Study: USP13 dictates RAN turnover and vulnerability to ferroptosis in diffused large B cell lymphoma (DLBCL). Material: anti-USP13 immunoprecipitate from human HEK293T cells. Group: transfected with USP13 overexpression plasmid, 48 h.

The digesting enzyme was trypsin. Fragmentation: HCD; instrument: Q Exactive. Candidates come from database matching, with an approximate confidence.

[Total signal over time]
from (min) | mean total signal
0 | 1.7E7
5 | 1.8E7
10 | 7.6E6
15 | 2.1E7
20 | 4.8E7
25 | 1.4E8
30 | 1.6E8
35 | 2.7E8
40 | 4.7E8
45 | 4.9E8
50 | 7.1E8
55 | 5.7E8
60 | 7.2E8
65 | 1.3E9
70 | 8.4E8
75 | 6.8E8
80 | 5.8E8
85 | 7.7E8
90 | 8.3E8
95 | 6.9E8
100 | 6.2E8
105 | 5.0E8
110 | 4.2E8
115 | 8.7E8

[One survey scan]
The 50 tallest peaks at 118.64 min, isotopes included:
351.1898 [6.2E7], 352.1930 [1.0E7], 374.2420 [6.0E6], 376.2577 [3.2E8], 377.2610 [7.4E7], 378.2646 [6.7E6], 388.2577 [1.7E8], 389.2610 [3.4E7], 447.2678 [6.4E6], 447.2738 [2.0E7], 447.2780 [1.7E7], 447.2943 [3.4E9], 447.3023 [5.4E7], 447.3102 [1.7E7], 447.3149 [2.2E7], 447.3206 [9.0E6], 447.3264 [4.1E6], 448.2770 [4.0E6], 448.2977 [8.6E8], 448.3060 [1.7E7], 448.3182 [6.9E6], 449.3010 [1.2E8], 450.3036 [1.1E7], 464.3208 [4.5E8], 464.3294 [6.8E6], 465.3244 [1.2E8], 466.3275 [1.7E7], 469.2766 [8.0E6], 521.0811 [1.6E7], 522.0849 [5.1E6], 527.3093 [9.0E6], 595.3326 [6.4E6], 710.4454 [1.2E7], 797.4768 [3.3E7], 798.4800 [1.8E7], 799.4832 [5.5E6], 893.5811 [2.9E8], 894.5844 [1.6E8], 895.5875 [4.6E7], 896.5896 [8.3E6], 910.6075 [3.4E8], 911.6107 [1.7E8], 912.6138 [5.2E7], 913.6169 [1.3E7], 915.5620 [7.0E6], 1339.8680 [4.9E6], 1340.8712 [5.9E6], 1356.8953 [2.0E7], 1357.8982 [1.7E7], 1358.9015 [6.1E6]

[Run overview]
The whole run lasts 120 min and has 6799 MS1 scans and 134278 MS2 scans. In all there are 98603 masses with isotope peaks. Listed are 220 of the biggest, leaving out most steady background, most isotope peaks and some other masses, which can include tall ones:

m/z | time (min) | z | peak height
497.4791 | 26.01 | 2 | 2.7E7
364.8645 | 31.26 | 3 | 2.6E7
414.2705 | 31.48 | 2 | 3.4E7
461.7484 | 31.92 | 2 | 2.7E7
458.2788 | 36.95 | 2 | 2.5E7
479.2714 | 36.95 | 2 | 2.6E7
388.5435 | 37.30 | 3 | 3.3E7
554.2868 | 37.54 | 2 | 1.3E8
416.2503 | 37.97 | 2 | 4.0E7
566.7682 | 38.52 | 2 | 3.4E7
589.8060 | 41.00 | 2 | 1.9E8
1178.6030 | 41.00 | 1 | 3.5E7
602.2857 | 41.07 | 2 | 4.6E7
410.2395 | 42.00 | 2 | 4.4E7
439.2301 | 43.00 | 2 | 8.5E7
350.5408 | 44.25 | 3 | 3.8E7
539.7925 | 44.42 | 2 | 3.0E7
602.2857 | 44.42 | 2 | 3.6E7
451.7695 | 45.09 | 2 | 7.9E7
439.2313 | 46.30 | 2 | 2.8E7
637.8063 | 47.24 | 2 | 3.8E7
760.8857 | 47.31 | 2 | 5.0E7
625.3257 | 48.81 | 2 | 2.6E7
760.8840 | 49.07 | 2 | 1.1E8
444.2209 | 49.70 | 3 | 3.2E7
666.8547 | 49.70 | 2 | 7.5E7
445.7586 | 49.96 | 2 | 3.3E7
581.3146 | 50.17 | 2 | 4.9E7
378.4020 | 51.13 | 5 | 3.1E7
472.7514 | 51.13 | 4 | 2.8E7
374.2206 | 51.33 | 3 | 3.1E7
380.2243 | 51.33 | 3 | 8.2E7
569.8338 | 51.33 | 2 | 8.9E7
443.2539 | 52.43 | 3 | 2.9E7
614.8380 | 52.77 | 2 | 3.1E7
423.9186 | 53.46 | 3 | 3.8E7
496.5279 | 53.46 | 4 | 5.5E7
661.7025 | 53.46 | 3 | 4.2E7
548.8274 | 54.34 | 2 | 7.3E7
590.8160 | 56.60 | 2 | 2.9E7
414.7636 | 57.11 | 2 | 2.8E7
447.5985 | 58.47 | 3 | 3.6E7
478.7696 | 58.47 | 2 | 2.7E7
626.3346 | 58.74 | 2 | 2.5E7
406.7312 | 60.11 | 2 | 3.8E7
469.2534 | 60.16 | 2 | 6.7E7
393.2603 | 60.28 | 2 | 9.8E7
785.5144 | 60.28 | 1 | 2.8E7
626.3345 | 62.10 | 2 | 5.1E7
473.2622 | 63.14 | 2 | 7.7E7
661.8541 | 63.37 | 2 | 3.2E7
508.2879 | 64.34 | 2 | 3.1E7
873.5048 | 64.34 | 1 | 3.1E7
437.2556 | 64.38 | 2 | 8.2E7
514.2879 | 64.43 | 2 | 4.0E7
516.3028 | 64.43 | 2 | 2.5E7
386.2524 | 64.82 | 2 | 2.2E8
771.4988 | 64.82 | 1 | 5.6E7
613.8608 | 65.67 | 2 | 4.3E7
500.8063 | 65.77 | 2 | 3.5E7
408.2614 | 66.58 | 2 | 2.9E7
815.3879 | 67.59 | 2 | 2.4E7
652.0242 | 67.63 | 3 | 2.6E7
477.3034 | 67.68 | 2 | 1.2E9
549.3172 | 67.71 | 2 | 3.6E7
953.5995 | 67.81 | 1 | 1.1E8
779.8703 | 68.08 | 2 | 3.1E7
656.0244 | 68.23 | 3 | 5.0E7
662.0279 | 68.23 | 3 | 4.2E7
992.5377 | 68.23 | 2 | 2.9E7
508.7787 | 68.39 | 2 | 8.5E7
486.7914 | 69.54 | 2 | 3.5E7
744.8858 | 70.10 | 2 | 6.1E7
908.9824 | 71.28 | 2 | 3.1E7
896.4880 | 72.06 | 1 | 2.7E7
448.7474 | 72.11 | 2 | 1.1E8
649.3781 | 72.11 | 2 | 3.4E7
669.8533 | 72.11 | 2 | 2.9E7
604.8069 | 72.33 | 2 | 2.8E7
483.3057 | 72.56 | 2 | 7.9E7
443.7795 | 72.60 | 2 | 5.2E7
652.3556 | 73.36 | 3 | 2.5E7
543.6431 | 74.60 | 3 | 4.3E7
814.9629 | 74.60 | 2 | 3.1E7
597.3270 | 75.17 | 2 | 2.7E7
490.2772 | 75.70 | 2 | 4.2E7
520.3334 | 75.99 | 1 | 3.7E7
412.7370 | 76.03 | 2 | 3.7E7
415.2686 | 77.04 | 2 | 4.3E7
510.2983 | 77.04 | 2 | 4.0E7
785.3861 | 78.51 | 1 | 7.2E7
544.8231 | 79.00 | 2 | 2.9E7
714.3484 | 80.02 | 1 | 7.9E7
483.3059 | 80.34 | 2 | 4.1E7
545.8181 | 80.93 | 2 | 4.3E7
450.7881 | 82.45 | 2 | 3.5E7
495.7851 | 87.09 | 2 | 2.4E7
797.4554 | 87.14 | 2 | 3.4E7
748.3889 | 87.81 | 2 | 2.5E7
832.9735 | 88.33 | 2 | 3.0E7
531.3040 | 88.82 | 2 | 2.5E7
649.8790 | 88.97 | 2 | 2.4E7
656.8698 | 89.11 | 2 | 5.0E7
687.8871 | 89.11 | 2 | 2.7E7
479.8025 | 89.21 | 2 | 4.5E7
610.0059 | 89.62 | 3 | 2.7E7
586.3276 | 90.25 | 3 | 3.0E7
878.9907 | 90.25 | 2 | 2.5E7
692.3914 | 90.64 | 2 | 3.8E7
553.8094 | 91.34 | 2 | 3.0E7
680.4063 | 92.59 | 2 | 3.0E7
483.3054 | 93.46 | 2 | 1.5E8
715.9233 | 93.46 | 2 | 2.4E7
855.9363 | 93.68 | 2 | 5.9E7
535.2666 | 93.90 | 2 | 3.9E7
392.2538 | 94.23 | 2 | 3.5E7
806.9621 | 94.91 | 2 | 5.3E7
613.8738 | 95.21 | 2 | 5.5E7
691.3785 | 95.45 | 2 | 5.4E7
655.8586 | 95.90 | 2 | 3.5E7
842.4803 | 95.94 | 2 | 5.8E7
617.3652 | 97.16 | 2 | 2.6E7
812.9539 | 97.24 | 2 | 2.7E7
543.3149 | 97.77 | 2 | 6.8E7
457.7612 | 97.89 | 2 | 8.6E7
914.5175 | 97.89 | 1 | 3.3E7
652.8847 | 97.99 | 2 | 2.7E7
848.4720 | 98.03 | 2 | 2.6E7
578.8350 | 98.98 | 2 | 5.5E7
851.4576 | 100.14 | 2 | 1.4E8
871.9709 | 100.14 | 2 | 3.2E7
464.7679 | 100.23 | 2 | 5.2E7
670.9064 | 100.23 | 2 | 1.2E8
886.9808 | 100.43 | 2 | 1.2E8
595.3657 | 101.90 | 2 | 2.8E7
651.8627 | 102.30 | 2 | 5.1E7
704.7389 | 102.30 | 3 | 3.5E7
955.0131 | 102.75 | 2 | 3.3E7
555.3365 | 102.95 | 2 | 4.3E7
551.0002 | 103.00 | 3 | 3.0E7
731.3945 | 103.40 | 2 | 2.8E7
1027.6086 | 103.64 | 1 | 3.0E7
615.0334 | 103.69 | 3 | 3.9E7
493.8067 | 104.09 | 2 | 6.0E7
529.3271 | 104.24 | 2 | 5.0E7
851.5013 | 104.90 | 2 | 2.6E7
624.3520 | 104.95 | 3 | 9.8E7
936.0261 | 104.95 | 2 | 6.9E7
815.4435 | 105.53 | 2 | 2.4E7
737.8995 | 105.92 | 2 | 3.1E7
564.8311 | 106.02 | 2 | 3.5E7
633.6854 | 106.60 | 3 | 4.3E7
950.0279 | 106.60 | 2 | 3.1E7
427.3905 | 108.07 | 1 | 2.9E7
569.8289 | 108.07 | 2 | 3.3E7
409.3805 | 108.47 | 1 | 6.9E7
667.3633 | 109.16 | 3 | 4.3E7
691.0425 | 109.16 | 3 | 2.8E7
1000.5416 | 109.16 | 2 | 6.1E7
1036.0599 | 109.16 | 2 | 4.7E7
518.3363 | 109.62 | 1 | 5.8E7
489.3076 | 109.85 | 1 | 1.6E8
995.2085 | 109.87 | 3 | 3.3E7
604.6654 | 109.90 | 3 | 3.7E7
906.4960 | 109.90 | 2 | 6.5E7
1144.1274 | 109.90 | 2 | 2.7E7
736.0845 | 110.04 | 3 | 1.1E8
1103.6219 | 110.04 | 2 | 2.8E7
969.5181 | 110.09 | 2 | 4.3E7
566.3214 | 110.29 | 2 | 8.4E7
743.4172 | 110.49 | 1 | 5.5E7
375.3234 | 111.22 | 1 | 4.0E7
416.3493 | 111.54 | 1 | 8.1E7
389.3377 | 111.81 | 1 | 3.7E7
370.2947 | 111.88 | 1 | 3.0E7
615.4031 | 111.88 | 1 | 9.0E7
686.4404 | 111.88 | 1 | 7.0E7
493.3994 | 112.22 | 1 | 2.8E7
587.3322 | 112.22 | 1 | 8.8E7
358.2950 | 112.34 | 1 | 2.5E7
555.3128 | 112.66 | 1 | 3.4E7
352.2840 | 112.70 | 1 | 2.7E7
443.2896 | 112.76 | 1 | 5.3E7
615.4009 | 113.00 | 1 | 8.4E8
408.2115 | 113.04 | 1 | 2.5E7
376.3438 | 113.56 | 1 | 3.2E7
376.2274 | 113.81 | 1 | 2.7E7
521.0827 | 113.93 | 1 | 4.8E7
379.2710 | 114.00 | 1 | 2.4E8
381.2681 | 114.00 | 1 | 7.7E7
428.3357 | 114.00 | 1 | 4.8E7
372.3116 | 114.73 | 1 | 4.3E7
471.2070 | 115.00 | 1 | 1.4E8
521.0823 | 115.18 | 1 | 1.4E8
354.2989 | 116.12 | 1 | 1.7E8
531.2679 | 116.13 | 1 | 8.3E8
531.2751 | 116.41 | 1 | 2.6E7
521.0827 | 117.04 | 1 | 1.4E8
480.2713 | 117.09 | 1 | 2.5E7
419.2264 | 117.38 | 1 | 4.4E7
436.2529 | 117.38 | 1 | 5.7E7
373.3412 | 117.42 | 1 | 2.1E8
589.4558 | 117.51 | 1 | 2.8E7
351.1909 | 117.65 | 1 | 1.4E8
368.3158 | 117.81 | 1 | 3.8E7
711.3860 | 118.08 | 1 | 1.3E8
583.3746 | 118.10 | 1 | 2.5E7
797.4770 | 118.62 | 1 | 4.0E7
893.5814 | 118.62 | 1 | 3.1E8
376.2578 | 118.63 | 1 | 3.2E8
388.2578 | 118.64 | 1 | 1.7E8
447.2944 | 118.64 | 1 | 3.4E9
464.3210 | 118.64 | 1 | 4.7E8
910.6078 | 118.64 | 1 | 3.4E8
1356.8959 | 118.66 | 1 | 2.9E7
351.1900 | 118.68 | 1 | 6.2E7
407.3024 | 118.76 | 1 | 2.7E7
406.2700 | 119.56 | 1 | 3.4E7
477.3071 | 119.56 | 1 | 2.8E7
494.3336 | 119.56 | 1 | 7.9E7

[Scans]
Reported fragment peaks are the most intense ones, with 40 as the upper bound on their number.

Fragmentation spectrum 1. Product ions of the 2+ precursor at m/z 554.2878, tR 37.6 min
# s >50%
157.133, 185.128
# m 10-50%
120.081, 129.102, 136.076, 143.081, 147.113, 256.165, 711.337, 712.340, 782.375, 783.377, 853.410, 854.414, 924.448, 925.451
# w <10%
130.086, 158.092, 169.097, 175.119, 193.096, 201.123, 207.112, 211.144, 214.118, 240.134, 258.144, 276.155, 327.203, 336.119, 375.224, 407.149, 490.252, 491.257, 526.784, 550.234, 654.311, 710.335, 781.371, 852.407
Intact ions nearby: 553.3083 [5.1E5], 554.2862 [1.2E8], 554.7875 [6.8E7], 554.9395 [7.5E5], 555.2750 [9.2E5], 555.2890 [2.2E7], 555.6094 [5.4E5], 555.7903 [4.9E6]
Interpreted peaks: 129.102 -> y1-H2O, 130.086 -> y1-NH3, 136.076 -> imm. Y, 143.081 -> AA internal, 147.113 -> y1, 157.133 -> a2, 185.128 -> b2, 214.118 -> AAA internal, 256.165 -> b3, 258.144 -> y2-H2O, 276.155 -> y2, 327.203 -> b4, 336.119 -> GYD internal, 375.224 -> y3, 490.252 -> y4, 710.335 -> y6, 781.371 -> y7, 852.407 -> y8
Best match: ALAAAGYDVEK (very strong)
From: Histone H1.4 (H1-4, P10412) (or a close relative)

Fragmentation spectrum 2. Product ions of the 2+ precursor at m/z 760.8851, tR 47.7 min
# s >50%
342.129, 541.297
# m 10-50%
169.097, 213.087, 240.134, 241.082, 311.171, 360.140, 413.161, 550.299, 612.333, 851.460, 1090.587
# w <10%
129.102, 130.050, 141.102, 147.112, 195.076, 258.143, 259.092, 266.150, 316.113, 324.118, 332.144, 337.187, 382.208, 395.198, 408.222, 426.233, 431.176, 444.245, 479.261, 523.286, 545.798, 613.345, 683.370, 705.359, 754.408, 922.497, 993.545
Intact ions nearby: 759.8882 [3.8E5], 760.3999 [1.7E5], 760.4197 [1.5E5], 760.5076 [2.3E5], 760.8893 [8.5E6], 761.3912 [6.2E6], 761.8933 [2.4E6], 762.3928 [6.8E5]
Interpreted peaks: 129.102 -> y1-H2O, 130.050 -> b1, 141.102 -> AP-CO internal, 147.112 -> y1, 169.097 -> AP internal, 240.134 -> APA internal, 241.082 -> b2-H2O, 258.143 -> y2-H2O, 259.092 -> b2, 266.150 -> APP internal, 311.171 -> APAA internal, 332.144 -> a3, 337.187 -> PAAP internal, 342.129 -> b3-H2O, 360.140 -> b3, 408.222 -> PAAPA internal, 413.161 -> b4-H2O, 426.233 -> y9^2+, 431.176 -> b4, 444.245 -> y4, 479.261 -> PAAPAA internal, 523.286 -> y5-H2O, 541.297 -> y5, 545.798 -> y12^2+, 612.333 -> y6, 683.370 -> y7, 754.408 -> y8, 851.460 -> y9, 922.497 -> y10, 1090.587 -> y12
Best match: [+42.0106]-SETAPAAPAAAPPAEK (strong)
From: Histone H1.2 (H1-2, P16403)

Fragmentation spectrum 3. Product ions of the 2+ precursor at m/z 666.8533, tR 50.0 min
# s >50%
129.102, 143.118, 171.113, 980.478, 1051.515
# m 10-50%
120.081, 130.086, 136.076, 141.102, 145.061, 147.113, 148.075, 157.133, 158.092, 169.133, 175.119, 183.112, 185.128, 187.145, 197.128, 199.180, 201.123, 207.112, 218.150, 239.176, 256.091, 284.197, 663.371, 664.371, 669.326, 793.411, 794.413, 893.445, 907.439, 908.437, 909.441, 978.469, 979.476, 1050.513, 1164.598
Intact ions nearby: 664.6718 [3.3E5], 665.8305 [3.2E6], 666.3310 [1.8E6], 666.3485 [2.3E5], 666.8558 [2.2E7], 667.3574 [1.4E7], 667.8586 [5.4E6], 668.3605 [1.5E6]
Interpreted peaks: 129.102 -> y1-H2O, 130.086 -> y1-NH3, 143.118 -> a2, 147.113 -> y1, 171.113 -> b2, 201.123 -> y2-NH3, 218.150 -> y2, 284.197 -> b3, 663.371 -> y7, 907.439 -> y9, 978.469 -> y10
Best match: GILAADESTGSIAK (very strong)
From: Fructose-bisphosphate aldolase A (ALDOA, P04075)

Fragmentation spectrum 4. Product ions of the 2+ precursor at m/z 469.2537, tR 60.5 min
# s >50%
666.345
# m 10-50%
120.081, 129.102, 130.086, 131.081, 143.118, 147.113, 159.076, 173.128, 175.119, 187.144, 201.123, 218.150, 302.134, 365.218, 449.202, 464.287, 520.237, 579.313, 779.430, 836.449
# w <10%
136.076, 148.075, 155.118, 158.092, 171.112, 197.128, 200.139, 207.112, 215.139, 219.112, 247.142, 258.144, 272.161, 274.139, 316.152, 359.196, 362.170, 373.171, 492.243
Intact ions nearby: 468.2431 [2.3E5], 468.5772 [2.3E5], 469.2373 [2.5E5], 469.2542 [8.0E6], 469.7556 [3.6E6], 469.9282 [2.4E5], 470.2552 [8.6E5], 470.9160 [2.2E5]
Interpreted peaks: 120.081 -> imm. F, 129.102 -> y1-H2O, 130.086 -> y1-NH3, 131.081 -> a2, 143.118 -> GI-CO internal, 147.113 -> y1, 159.076 -> b2, 171.112 -> GI internal, 200.139 -> y2-H2O, 201.123 -> y2-NH3, 218.150 -> y2, 219.112 -> FA internal, 247.142 -> VF internal, 258.144 -> GIS internal, 272.161 -> b3, 302.134 -> SDV internal, 316.152 -> ISD internal, 359.196 -> b4, 362.170 -> DVF internal, 365.218 -> y3, 373.171 -> GISD internal, 449.202 -> SDVF internal, 464.287 -> y4, 579.313 -> y5, 666.345 -> y6, 779.430 -> y7, 836.449 -> y8
Best match: TGISDVFAK (very strong)
From: Nucleolin (NCL, P19338)

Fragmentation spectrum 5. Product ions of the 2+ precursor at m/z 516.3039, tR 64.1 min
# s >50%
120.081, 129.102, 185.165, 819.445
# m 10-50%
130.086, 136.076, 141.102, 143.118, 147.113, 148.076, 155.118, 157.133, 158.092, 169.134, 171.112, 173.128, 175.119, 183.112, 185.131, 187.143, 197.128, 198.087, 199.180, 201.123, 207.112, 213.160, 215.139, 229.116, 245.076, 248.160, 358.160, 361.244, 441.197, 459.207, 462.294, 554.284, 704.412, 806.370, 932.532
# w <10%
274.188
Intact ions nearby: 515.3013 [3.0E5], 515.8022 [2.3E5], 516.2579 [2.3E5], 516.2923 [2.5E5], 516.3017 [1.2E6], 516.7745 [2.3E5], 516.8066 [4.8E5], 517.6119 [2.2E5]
Interpreted peaks: 129.102 -> y1-H2O, 130.086 -> y1-NH3, 147.113 -> y1, 185.165 -> a2, 213.160 -> b2, 248.160 -> y2, 358.160 -> LDE internal, 361.244 -> y3, 459.207 -> DELT internal, 462.294 -> y4, 704.412 -> y6, 819.445 -> y7, 932.532 -> y8
Best match: VLDELTLTK (very strong)
From: Keratin, type I cytoskeletal 10 (KRT10, P13645) (or a close relative), a common contaminant

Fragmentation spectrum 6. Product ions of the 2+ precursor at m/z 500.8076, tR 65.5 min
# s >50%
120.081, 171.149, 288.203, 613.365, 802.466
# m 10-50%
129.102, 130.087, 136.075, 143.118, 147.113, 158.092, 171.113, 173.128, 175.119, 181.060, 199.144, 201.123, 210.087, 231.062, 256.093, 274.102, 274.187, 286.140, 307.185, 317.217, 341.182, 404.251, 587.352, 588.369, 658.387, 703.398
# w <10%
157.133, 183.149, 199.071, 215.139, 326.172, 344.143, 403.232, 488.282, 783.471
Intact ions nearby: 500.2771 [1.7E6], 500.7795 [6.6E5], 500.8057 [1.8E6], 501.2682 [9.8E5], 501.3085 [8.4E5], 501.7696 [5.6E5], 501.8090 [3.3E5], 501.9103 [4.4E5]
Interpreted peaks: 129.102 -> y1-H2O, 130.087 -> y1-NH3, 147.113 -> y1, 171.149 -> a2, 199.144 -> b2, 286.140 -> VDA internal, 317.217 -> y3, 404.251 -> y4, 588.369 -> y6, 703.398 -> y7, 802.466 -> y8
Best match: VVVDALSGLK (very strong)
From: Creatine kinase U-type, mitochondrial (CKMT1A, P12532)

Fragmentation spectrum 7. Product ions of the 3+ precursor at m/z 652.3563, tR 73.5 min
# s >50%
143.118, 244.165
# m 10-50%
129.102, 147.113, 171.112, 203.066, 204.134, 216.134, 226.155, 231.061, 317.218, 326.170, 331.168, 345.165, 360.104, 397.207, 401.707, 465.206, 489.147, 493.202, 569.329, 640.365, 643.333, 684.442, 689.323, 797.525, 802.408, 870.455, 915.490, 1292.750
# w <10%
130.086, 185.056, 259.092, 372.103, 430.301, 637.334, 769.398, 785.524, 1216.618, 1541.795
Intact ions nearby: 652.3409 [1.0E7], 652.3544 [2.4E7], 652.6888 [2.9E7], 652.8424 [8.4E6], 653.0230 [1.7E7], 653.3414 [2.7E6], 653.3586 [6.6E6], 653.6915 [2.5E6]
Interpreted peaks: 129.102 -> y1-H2O, 130.086 -> y1-NH3, 143.118 -> a2, 147.113 -> y1, 171.112 -> b2, 226.155 -> y2-H2O, 244.165 -> y2, 326.170 -> PLN[+0.9840] internal, 397.207 -> b4, 493.202 -> PEEH internal, 569.329 -> y5, 640.365 -> y6, 689.323 -> PEEHPV internal, 870.455 -> y8, 1292.750 -> y12
Best match: VAPEEHPVLLTEAPLN[+0.9840]PK (very strong)
From: Actin, cytoplasmic 2 (ACTG1, P63261) (or a close relative)

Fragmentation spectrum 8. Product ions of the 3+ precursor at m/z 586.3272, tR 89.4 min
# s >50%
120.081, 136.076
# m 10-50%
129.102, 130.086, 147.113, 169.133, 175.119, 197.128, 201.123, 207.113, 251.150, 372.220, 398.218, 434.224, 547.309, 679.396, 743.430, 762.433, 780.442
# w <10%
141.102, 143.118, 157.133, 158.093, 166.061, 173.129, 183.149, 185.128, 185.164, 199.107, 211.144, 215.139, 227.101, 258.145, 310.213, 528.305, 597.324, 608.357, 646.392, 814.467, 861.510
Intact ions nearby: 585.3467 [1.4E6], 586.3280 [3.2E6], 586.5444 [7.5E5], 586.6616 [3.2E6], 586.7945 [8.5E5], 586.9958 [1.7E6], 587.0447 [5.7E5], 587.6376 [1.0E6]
Interpreted peaks: 120.081 -> imm. F, 129.102 -> y1-H2O, 130.086 -> y1-NH3, 136.076 -> imm. Y, 147.113 -> y1, 157.133 -> LA-CO internal, 169.133 -> PV-CO internal, 173.129 -> IS-CO internal, 183.149 -> PL-CO internal, 185.128 -> LA internal, 197.128 -> PV internal, 201.123 -> IS internal, 211.144 -> PL internal, 251.150 -> b2, 258.145 -> y2-H2O, 310.213 -> PVI internal, 372.220 -> y7^2+, 398.218 -> b3, 434.224 -> y4, 547.309 -> y5, 597.324 -> PVISAE internal, 608.357 -> b5, 679.396 -> b6, 743.430 -> y7, 762.433 -> b7-H2O, 780.442 -> b7, 814.467 -> y8
Best match: IHFPLATYAPVISAEK (very strong)
From: Tubulin alpha-1B chain (TUBA1B, P68363) (or a close relative)

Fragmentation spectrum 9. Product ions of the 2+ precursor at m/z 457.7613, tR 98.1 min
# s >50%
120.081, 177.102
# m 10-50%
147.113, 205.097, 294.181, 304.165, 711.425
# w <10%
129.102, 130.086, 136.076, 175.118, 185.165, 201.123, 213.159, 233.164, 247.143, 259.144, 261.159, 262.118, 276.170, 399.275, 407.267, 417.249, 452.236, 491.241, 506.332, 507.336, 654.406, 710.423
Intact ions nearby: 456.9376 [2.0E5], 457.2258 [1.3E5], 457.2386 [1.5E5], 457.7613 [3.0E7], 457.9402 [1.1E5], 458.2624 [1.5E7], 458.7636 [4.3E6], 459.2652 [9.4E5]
Interpreted peaks: 120.081 -> imm. F, 129.102 -> y1-H2O, 130.086 -> y1-NH3, 147.113 -> y1, 177.102 -> a2, 185.165 -> VL-CO internal, 205.097 -> b2, 213.159 -> VL internal, 233.164 -> LF-CO internal, 247.143 -> FV internal, 261.159 -> LF internal, 262.118 -> b3, 276.170 -> y2-H2O, 294.181 -> y2, 304.165 -> GFV internal, 407.267 -> y3, 417.249 -> GFVL internal, 506.332 -> y4, 710.423 -> y6
Best match: GFGFVLFK (very strong)
From: Heterogeneous nuclear ribonucleoprotein D0 (HNRNPD, Q14103) (or a close relative)

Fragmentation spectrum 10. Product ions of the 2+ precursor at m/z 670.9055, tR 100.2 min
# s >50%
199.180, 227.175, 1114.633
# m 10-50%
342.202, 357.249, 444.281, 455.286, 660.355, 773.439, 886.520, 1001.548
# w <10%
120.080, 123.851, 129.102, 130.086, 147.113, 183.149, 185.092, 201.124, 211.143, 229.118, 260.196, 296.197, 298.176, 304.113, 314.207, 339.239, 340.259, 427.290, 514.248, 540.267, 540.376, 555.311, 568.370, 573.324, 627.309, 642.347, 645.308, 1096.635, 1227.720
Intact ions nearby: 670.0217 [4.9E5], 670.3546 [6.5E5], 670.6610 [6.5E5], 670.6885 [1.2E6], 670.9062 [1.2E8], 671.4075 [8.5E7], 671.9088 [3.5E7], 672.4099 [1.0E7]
Interpreted peaks: 129.102 -> y1-H2O, 130.086 -> y1-NH3, 147.113 -> y1, 183.149 -> PI-CO internal, 185.092 -> SP internal, 199.180 -> a2, 201.124 -> IS internal, 211.143 -> PI internal, 227.175 -> b2, 229.118 -> LD internal, 260.196 -> y2, 296.197 -> LIS-H2O internal, 298.176 -> SPI internal, 304.113 -> SES internal, 314.207 -> LIS internal, 339.239 -> y3-H2O, 340.259 -> b3, 342.202 -> ILD internal, 357.249 -> y3, 427.290 -> a4, 444.281 -> y4, 455.286 -> b4, 540.376 -> a5, 555.311 -> y5-H2O, 568.370 -> b5, 573.324 -> y5, 642.347 -> y6-H2O, 660.355 -> y6, 773.439 -> y7, 886.520 -> y8, 1001.548 -> y9, 1114.633 -> y10, 1227.720 -> y11
Best match: IILDLISESPIK (very strong)
From: Heterogeneous nuclear ribonucleoprotein K (HNRNPK, P61978)

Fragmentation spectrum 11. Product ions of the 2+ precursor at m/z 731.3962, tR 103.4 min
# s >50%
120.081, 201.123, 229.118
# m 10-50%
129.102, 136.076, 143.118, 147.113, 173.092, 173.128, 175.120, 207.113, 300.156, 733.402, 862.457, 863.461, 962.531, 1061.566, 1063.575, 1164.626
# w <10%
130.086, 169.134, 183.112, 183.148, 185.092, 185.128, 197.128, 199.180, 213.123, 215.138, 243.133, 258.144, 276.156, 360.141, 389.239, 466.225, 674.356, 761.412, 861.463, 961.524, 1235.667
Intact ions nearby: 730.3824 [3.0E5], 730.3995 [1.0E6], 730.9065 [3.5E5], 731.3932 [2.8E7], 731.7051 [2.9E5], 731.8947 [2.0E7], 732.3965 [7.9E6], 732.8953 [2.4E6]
Interpreted peaks: 129.102 -> y1-H2O, 130.086 -> y1-NH3, 147.113 -> y1, 201.123 -> a2, 229.118 -> b2, 258.144 -> y2-H2O, 276.156 -> y2, 300.156 -> b3, 360.141 -> TEE internal, 389.239 -> y3, 861.463 -> y7, 1061.566 -> y9
Best match: N[+0.9840]LATTVTEEILEK (very strong)
From: Heterogeneous nuclear ribonucleoprotein R (HNRNPR, O43390)

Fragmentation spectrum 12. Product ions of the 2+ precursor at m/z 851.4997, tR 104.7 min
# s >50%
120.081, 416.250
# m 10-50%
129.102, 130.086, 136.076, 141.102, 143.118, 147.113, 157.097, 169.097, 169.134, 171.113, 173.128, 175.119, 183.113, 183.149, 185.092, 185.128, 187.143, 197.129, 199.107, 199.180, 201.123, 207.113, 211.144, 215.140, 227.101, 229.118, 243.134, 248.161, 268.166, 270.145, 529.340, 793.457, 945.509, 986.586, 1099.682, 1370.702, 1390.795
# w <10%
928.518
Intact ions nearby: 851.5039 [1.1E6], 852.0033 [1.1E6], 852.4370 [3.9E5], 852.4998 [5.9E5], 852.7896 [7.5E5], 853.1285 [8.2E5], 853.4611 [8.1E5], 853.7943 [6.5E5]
Interpreted peaks: 120.081 -> imm. F, 129.102 -> y1-H2O, 130.086 -> y1-NH3, 141.102 -> PA-CO internal, 147.113 -> y1, 169.097 -> PA internal, 171.113 -> a2, 173.128 -> SL-CO internal, 183.113 -> SL-H2O internal, 183.149 -> PI-CO internal, 199.107 -> b2, 201.123 -> SL internal, 211.144 -> PI internal, 248.161 -> y2, 268.166 -> PIG internal, 270.145 -> PAT internal, 416.250 -> y4, 529.340 -> y5, 986.586 -> y10, 1099.682 -> y11, 1390.795 -> y14
Best match: TPIGSFLGSLSLLPATK (very strong)
From: Acetyl-CoA acetyltransferase, mitochondrial (ACAT1, P24752)

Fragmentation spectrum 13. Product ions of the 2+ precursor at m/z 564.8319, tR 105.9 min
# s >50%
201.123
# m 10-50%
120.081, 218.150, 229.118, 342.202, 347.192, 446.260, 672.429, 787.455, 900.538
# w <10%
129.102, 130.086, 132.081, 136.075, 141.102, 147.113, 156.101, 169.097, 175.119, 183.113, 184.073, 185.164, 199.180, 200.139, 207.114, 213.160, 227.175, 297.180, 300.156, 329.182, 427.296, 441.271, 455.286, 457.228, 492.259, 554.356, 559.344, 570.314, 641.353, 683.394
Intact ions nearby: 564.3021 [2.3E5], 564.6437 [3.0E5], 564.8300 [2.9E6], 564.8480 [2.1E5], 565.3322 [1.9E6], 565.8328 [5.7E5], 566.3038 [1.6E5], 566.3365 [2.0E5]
Interpreted peaks: 129.102 -> y1-H2O, 130.086 -> y1-NH3, 147.113 -> y1, 185.164 -> LV-CO internal, 199.180 -> LL-CO internal, 200.139 -> y2-H2O, 201.123 -> a2, 213.160 -> LV internal, 218.150 -> y2, 227.175 -> LL internal, 229.118 -> b2, 300.156 -> VEA internal, 329.182 -> y3-H2O, 342.202 -> b3, 347.192 -> y3, 441.271 -> DLLV internal, 446.260 -> y4, 455.286 -> LLDL internal, 457.228 -> b4, 559.344 -> y5, 570.314 -> b5, 672.429 -> y6, 683.394 -> b6, 787.455 -> y7, 900.538 -> y8
Best match: DLLDLLVEAK (very strong)
From: ATP-dependent RNA helicase DDX3X (DDX3X, O00571) (or a close relative)

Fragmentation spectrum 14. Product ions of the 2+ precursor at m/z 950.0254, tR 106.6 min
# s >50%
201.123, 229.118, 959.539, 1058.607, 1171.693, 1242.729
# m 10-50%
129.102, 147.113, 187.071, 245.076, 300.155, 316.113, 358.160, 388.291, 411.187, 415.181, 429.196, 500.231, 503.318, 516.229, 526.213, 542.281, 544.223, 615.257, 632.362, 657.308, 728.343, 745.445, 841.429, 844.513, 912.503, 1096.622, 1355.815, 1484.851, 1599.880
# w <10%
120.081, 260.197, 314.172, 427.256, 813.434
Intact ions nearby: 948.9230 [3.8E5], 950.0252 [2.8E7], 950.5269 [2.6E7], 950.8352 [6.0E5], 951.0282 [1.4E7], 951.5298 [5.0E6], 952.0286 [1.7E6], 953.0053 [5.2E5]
Interpreted peaks: 129.102 -> y1-H2O, 147.113 -> y1, 187.071 -> AD internal, 201.123 -> a2, 229.118 -> b2, 245.076 -> DE internal, 260.197 -> y2, 300.155 -> b3, 314.172 -> ELA internal, 316.113 -> ADE internal, 358.160 -> DEL internal, 388.291 -> y3, 415.181 -> b4, 427.256 -> ELAL internal, 429.196 -> LADE internal, 503.318 -> y4, 516.229 -> a5, 526.213 -> b5-H2O, 544.223 -> b5, 632.362 -> y5, 657.308 -> b6, 728.343 -> b7, 745.445 -> y6, 813.434 -> a8, 841.429 -> b8, 844.513 -> y7, 959.539 -> y8, 1058.607 -> y9, 1171.693 -> y10, 1242.729 -> y11, 1355.815 -> y12, 1484.851 -> y13, 1599.880 -> y14
Best match: DLADELALVDVIEDKLK (very strong)
From: L-lactate dehydrogenase A chain (LDHA, P00338)

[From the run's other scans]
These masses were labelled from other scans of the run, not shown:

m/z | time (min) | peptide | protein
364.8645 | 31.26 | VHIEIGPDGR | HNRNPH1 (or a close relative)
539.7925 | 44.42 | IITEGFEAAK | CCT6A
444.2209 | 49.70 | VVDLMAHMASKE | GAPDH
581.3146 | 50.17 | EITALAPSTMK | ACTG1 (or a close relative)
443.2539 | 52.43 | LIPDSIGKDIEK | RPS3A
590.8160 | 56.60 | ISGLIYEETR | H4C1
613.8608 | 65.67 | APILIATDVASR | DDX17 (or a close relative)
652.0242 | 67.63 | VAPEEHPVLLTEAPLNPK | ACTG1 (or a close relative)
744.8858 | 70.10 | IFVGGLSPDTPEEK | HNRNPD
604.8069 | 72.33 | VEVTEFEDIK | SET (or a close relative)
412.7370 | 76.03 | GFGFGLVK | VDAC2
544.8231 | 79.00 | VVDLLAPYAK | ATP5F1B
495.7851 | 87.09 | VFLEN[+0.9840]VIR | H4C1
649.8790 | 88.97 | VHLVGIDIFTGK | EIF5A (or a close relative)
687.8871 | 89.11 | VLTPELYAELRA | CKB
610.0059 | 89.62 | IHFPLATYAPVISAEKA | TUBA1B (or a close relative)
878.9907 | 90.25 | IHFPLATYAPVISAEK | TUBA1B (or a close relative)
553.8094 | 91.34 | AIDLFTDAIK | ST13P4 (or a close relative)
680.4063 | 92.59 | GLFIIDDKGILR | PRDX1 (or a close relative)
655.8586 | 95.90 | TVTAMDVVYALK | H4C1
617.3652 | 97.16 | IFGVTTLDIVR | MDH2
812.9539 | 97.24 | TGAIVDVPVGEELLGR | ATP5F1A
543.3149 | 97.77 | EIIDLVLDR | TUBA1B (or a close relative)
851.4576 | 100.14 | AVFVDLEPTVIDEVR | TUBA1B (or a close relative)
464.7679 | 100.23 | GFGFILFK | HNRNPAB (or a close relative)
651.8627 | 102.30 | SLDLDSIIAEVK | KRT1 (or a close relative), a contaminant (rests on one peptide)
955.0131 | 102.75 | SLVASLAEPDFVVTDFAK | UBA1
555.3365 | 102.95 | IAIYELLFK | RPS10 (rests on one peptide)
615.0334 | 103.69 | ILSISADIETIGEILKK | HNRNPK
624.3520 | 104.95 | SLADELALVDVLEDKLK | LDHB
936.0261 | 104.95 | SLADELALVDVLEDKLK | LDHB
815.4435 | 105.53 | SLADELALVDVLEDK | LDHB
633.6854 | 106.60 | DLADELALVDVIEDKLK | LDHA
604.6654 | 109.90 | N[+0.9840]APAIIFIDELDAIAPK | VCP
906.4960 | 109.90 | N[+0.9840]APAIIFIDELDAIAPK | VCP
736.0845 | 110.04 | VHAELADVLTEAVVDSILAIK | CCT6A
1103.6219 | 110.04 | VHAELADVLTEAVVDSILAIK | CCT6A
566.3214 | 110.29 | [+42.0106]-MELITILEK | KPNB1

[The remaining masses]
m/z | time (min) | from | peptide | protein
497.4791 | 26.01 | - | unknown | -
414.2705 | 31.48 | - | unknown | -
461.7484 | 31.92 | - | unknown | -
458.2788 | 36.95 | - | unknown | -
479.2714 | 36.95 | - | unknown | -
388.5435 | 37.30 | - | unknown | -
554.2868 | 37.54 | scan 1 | ALAAAGYDVEK | H1-4 (or a close relative)
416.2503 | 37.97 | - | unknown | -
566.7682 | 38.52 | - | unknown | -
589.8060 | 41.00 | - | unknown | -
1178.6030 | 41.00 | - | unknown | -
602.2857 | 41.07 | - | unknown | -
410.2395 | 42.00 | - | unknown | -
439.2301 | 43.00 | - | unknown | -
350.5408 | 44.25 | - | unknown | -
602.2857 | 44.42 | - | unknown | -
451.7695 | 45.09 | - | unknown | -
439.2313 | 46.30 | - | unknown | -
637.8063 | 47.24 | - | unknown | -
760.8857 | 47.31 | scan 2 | [+42.0106]-SETAPAAPAAAPPAEK | H1-2
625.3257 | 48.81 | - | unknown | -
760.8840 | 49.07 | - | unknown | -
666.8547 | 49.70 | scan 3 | GILAADESTGSIAK | ALDOA
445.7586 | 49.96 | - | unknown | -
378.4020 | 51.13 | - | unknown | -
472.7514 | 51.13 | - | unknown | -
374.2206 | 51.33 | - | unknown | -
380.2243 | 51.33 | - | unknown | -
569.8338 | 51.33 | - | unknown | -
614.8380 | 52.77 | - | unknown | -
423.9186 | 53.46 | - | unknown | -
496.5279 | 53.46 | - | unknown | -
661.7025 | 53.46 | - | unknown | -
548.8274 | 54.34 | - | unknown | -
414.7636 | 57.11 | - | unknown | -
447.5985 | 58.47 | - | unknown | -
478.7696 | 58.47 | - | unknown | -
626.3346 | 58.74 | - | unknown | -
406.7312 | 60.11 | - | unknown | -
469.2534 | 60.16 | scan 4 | TGISDVFAK | NCL
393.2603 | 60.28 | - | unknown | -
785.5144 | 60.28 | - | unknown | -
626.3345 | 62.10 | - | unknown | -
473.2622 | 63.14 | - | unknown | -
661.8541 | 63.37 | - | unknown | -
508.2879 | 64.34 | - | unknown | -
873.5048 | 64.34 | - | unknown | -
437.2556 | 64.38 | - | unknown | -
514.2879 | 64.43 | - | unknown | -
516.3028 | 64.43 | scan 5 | VLDELTLTK | KRT10 (or a close relative), a contaminant
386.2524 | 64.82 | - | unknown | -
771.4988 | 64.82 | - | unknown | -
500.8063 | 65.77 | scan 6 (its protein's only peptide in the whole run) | VVVDALSGLK | CKMT1A (rests on one peptide)
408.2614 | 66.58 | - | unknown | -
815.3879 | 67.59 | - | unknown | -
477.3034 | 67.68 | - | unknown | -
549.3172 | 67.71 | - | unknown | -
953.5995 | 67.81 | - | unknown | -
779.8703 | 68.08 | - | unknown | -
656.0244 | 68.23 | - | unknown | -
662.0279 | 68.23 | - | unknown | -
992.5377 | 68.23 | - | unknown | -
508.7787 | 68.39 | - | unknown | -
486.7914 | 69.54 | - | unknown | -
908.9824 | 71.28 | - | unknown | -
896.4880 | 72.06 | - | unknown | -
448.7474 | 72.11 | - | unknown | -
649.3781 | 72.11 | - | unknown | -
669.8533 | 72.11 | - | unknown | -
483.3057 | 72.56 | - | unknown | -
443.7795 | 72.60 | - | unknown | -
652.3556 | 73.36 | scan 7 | VAPEEHPVLLTEAPLN[+0.9840]PK | ACTG1 (or a close relative)
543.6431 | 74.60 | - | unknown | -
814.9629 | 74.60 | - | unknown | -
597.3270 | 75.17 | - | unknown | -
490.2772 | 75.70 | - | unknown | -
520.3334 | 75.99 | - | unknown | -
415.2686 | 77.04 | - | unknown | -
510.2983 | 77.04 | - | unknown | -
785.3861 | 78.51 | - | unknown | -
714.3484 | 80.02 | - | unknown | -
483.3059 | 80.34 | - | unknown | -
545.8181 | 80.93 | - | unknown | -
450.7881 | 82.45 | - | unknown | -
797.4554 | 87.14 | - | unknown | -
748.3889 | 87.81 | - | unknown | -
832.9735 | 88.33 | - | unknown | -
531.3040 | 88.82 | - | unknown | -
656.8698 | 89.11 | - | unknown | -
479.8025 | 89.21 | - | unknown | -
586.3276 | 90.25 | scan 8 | IHFPLATYAPVISAEK | TUBA1B (or a close relative)
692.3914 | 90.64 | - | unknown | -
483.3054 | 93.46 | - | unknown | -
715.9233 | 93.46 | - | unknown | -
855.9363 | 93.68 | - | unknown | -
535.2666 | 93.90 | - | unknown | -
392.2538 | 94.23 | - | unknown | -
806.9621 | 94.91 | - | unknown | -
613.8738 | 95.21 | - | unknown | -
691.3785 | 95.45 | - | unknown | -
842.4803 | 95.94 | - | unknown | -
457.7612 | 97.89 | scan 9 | GFGFVLFK | HNRNPD (or a close relative)
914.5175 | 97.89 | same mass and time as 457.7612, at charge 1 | GFGFVLFK | HNRNPD (or a close relative)
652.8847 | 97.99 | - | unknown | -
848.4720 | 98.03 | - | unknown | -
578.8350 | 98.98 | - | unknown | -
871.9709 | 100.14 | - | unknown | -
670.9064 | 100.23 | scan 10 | IILDLISESPIK | HNRNPK
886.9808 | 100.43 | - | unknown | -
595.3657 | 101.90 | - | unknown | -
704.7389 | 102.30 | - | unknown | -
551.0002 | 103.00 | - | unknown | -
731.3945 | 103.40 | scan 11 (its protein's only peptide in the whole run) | N[+0.9840]LATTVTEEILEK | HNRNPR (rests on one peptide)
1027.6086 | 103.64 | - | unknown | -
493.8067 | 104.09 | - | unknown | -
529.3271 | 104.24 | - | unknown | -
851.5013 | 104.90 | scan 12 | TPIGSFLGSLSLLPATK | ACAT1
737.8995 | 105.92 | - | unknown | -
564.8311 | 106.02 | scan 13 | DLLDLLVEAK | DDX3X (or a close relative)
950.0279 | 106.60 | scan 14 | DLADELALVDVIEDKLK | LDHA
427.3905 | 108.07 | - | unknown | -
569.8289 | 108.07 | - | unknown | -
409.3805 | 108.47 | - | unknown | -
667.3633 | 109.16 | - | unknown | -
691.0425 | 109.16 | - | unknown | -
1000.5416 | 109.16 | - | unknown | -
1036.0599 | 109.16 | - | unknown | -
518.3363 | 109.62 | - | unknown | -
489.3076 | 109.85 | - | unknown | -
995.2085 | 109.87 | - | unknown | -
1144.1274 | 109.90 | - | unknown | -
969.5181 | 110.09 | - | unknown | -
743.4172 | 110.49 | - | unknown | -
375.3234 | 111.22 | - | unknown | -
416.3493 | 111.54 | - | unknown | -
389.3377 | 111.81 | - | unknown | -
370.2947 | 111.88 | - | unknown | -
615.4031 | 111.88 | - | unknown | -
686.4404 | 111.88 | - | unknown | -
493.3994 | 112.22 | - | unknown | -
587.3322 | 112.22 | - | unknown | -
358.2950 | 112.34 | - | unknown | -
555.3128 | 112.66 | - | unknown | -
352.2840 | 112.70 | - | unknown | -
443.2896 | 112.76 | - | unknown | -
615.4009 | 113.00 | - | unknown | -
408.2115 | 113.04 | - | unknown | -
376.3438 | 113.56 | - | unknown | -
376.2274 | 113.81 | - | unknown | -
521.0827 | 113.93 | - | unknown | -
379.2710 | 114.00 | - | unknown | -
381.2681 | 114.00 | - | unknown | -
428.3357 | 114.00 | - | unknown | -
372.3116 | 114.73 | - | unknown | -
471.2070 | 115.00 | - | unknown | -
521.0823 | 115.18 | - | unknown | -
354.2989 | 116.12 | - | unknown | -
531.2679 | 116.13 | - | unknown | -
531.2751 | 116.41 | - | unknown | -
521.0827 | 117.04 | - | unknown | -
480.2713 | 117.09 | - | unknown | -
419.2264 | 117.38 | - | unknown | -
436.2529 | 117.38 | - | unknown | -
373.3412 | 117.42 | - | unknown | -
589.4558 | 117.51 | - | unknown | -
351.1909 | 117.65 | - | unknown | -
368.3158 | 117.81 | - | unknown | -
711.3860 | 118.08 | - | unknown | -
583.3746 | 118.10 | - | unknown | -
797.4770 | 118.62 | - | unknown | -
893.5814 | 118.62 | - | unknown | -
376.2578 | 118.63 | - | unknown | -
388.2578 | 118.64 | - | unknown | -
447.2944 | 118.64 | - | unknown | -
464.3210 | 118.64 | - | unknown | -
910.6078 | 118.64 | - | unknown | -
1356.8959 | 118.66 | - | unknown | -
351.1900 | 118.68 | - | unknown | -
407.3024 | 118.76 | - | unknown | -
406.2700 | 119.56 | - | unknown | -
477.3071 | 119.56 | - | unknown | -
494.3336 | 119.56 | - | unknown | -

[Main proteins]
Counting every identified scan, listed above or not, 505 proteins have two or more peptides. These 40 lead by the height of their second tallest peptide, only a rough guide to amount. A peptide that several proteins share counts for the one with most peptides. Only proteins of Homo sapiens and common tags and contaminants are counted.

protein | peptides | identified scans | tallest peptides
Histone H1.4 (H1-4, P10412) | 9 | 38 | 1.3E8 1.1E8 1.9E7
Tubulin alpha-1B chain (TUBA1B, P68363) (or a close relative) | 10 | 41 | 1.4E8 6.8E7 3.0E7
Heterogeneous nuclear ribonucleoprotein D0 (HNRNPD, Q14103) | 4 | 14 | 8.6E7 6.1E7 5.0E6
L-lactate dehydrogenase A chain (LDHA, P00338) | 8 | 21 | 5.0E7 4.3E7 1.0E7
Heterogeneous nuclear ribonucleoprotein K (HNRNPK, P61978) | 8 | 88 | 1.2E8 3.9E7 1.9E7
Actin, cytoplasmic 2 (ACTG1, P63261) (or a close relative) | 12 | 67 | 4.9E7 3.3E7 2.6E7
T-complex protein 1 subunit zeta (CCT6A, P40227) | 7 | 22 | 1.1E8 3.0E7 6.2E6
Histone H4 (H4C1, P62805) | 7 | 40 | 3.5E7 2.9E7 2.4E7
60 kDa heat shock protein, mitochondrial (HSPD1, P10809) | 12 | 53 | 4.2E7 2.7E7 2.4E7
ATP synthase F(1) complex subunit beta, mitochondrial (ATP5F1B, P06576) | 10 | 25 | 2.9E7 2.5E7 1.3E7
L-lactate dehydrogenase B chain (LDHB, P07195) | 9 | 18 | 9.8E7 2.4E7 2.3E7
Creatine kinase B-type (CKB, P12277) | 5 | 57 | 2.7E7 2.1E7 1.7E7
Malate dehydrogenase, mitochondrial (MDH2, P40926) | 5 | 21 | 2.6E7 2.1E7 1.5E7
ATP synthase F(1) complex subunit alpha, mitochondrial (ATP5F1A, P25705) | 11 | 52 | 2.7E7 2.0E7 1.6E7
Hypoxanthine-guanine phosphoribosyltransferase (HPRT1, P00492) | 6 | 12 | 2.2E7 2.0E7 4.7E6
Probable ATP-dependent RNA helicase DDX17 (DDX17, Q92841) | 6 | 8 | 4.3E7 1.8E7 1.7E6
Elongation factor 1-gamma (EEF1G, P26641) | 3 | 7 | 2.2E7 1.8E7 2.8E6
Polypyrimidine tract-binding protein 1 (PTBP1, P26599) | 5 | 11 | 3.1E7 1.7E7 2.5E6
Tubulin beta chain (TUBB, P07437) | 11 | 28 | 3.0E7 1.6E7 1.4E7
Heterogeneous nuclear ribonucleoproteins A2/B1 (HNRNPA2B1, P22626) | 12 | 79 | 2.7E7 1.5E7 1.5E7
Peroxiredoxin-1 (PRDX1, Q06830) | 5 | 15 | 3.0E7 1.5E7 9.0E6
Annexin A5 (ANXA5, P08758) | 8 | 13 | 1.8E7 1.5E7 1.1E7
Poly [ADP-ribose] polymerase 1 (PARP1, P09874) | 16 | 70 | 1.3E7 1.3E7 1.3E7
Pyruvate kinase PKM (PKM, P14618) | 9 | 34 | 4.0E7 1.3E7 5.4E6
Isoform 2 of Heterogeneous nuclear ribonucleoprotein A/B (HNRNPAB, Q99729-2) (or a close relative) | 4 | 18 | 5.2E7 1.3E7 2.0E6
Peptidyl-prolyl cis-trans isomerase A (PPIA, P62937) | 5 | 17 | 3.6E7 1.2E7 1.4E6
Peptidyl-prolyl cis-trans isomerase B (PPIB, P23284) | 5 | 9 | 3.0E7 1.2E7 7.9E6
Heat shock cognate 71 kDa protein (HSPA8, P11142) | 14 | 38 | 3.5E7 1.1E7 1.0E7
Transitional endoplasmic reticulum ATPase (VCP, P55072) | 7 | 20 | 6.5E7 1.1E7 3.4E6
T-complex protein 1 subunit theta (CCT8, P50990) | 7 | 15 | 3.2E7 1.1E7 1.1E7
Peroxiredoxin-6 (PRDX6, P30041) | 7 | 13 | 1.5E7 1.1E7 9.3E6
Non-selective voltage-gated ion channel VDAC2 (VDAC2, P45880) | 2 | 12 | 3.7E7 1.1E7
RNA-binding motif protein, X chromosome (RBMX, P38159) (or a close relative) | 2 | 7 | 1.3E7 1.1E7
T-complex protein 1 subunit beta (CCT2, P78371) | 10 | 37 | 1.2E7 1.0E7 7.8E6
Non-selective voltage-gated ion channel VDAC1 (VDAC1, P21796) | 3 | 17 | 2.0E7 1.0E7 2.3E6
Heterogeneous nuclear ribonucleoprotein C-like 1 (HNRNPCL1, O60812) (or a close relative) | 4 | 10 | 1.2E7 1.0E7 1.3E6
Protein disulfide-isomerase (P4HB, P07237) | 8 | 23 | 1.2E7 9.8E6 6.6E6
Vimentin (VIM, P08670) | 8 | 33 | 2.1E7 9.0E6 5.6E6
Alpha-2-macroglobulin (A2M, Q7SIH1, Bos taurus), a common contaminant | 10 | 14 | 1.2E7 9.0E6 5.9E6
X-ray repair cross-complementing protein 6 (XRCC6, P12956) | 16 | 28 | 1.6E7 8.9E6 3.6E6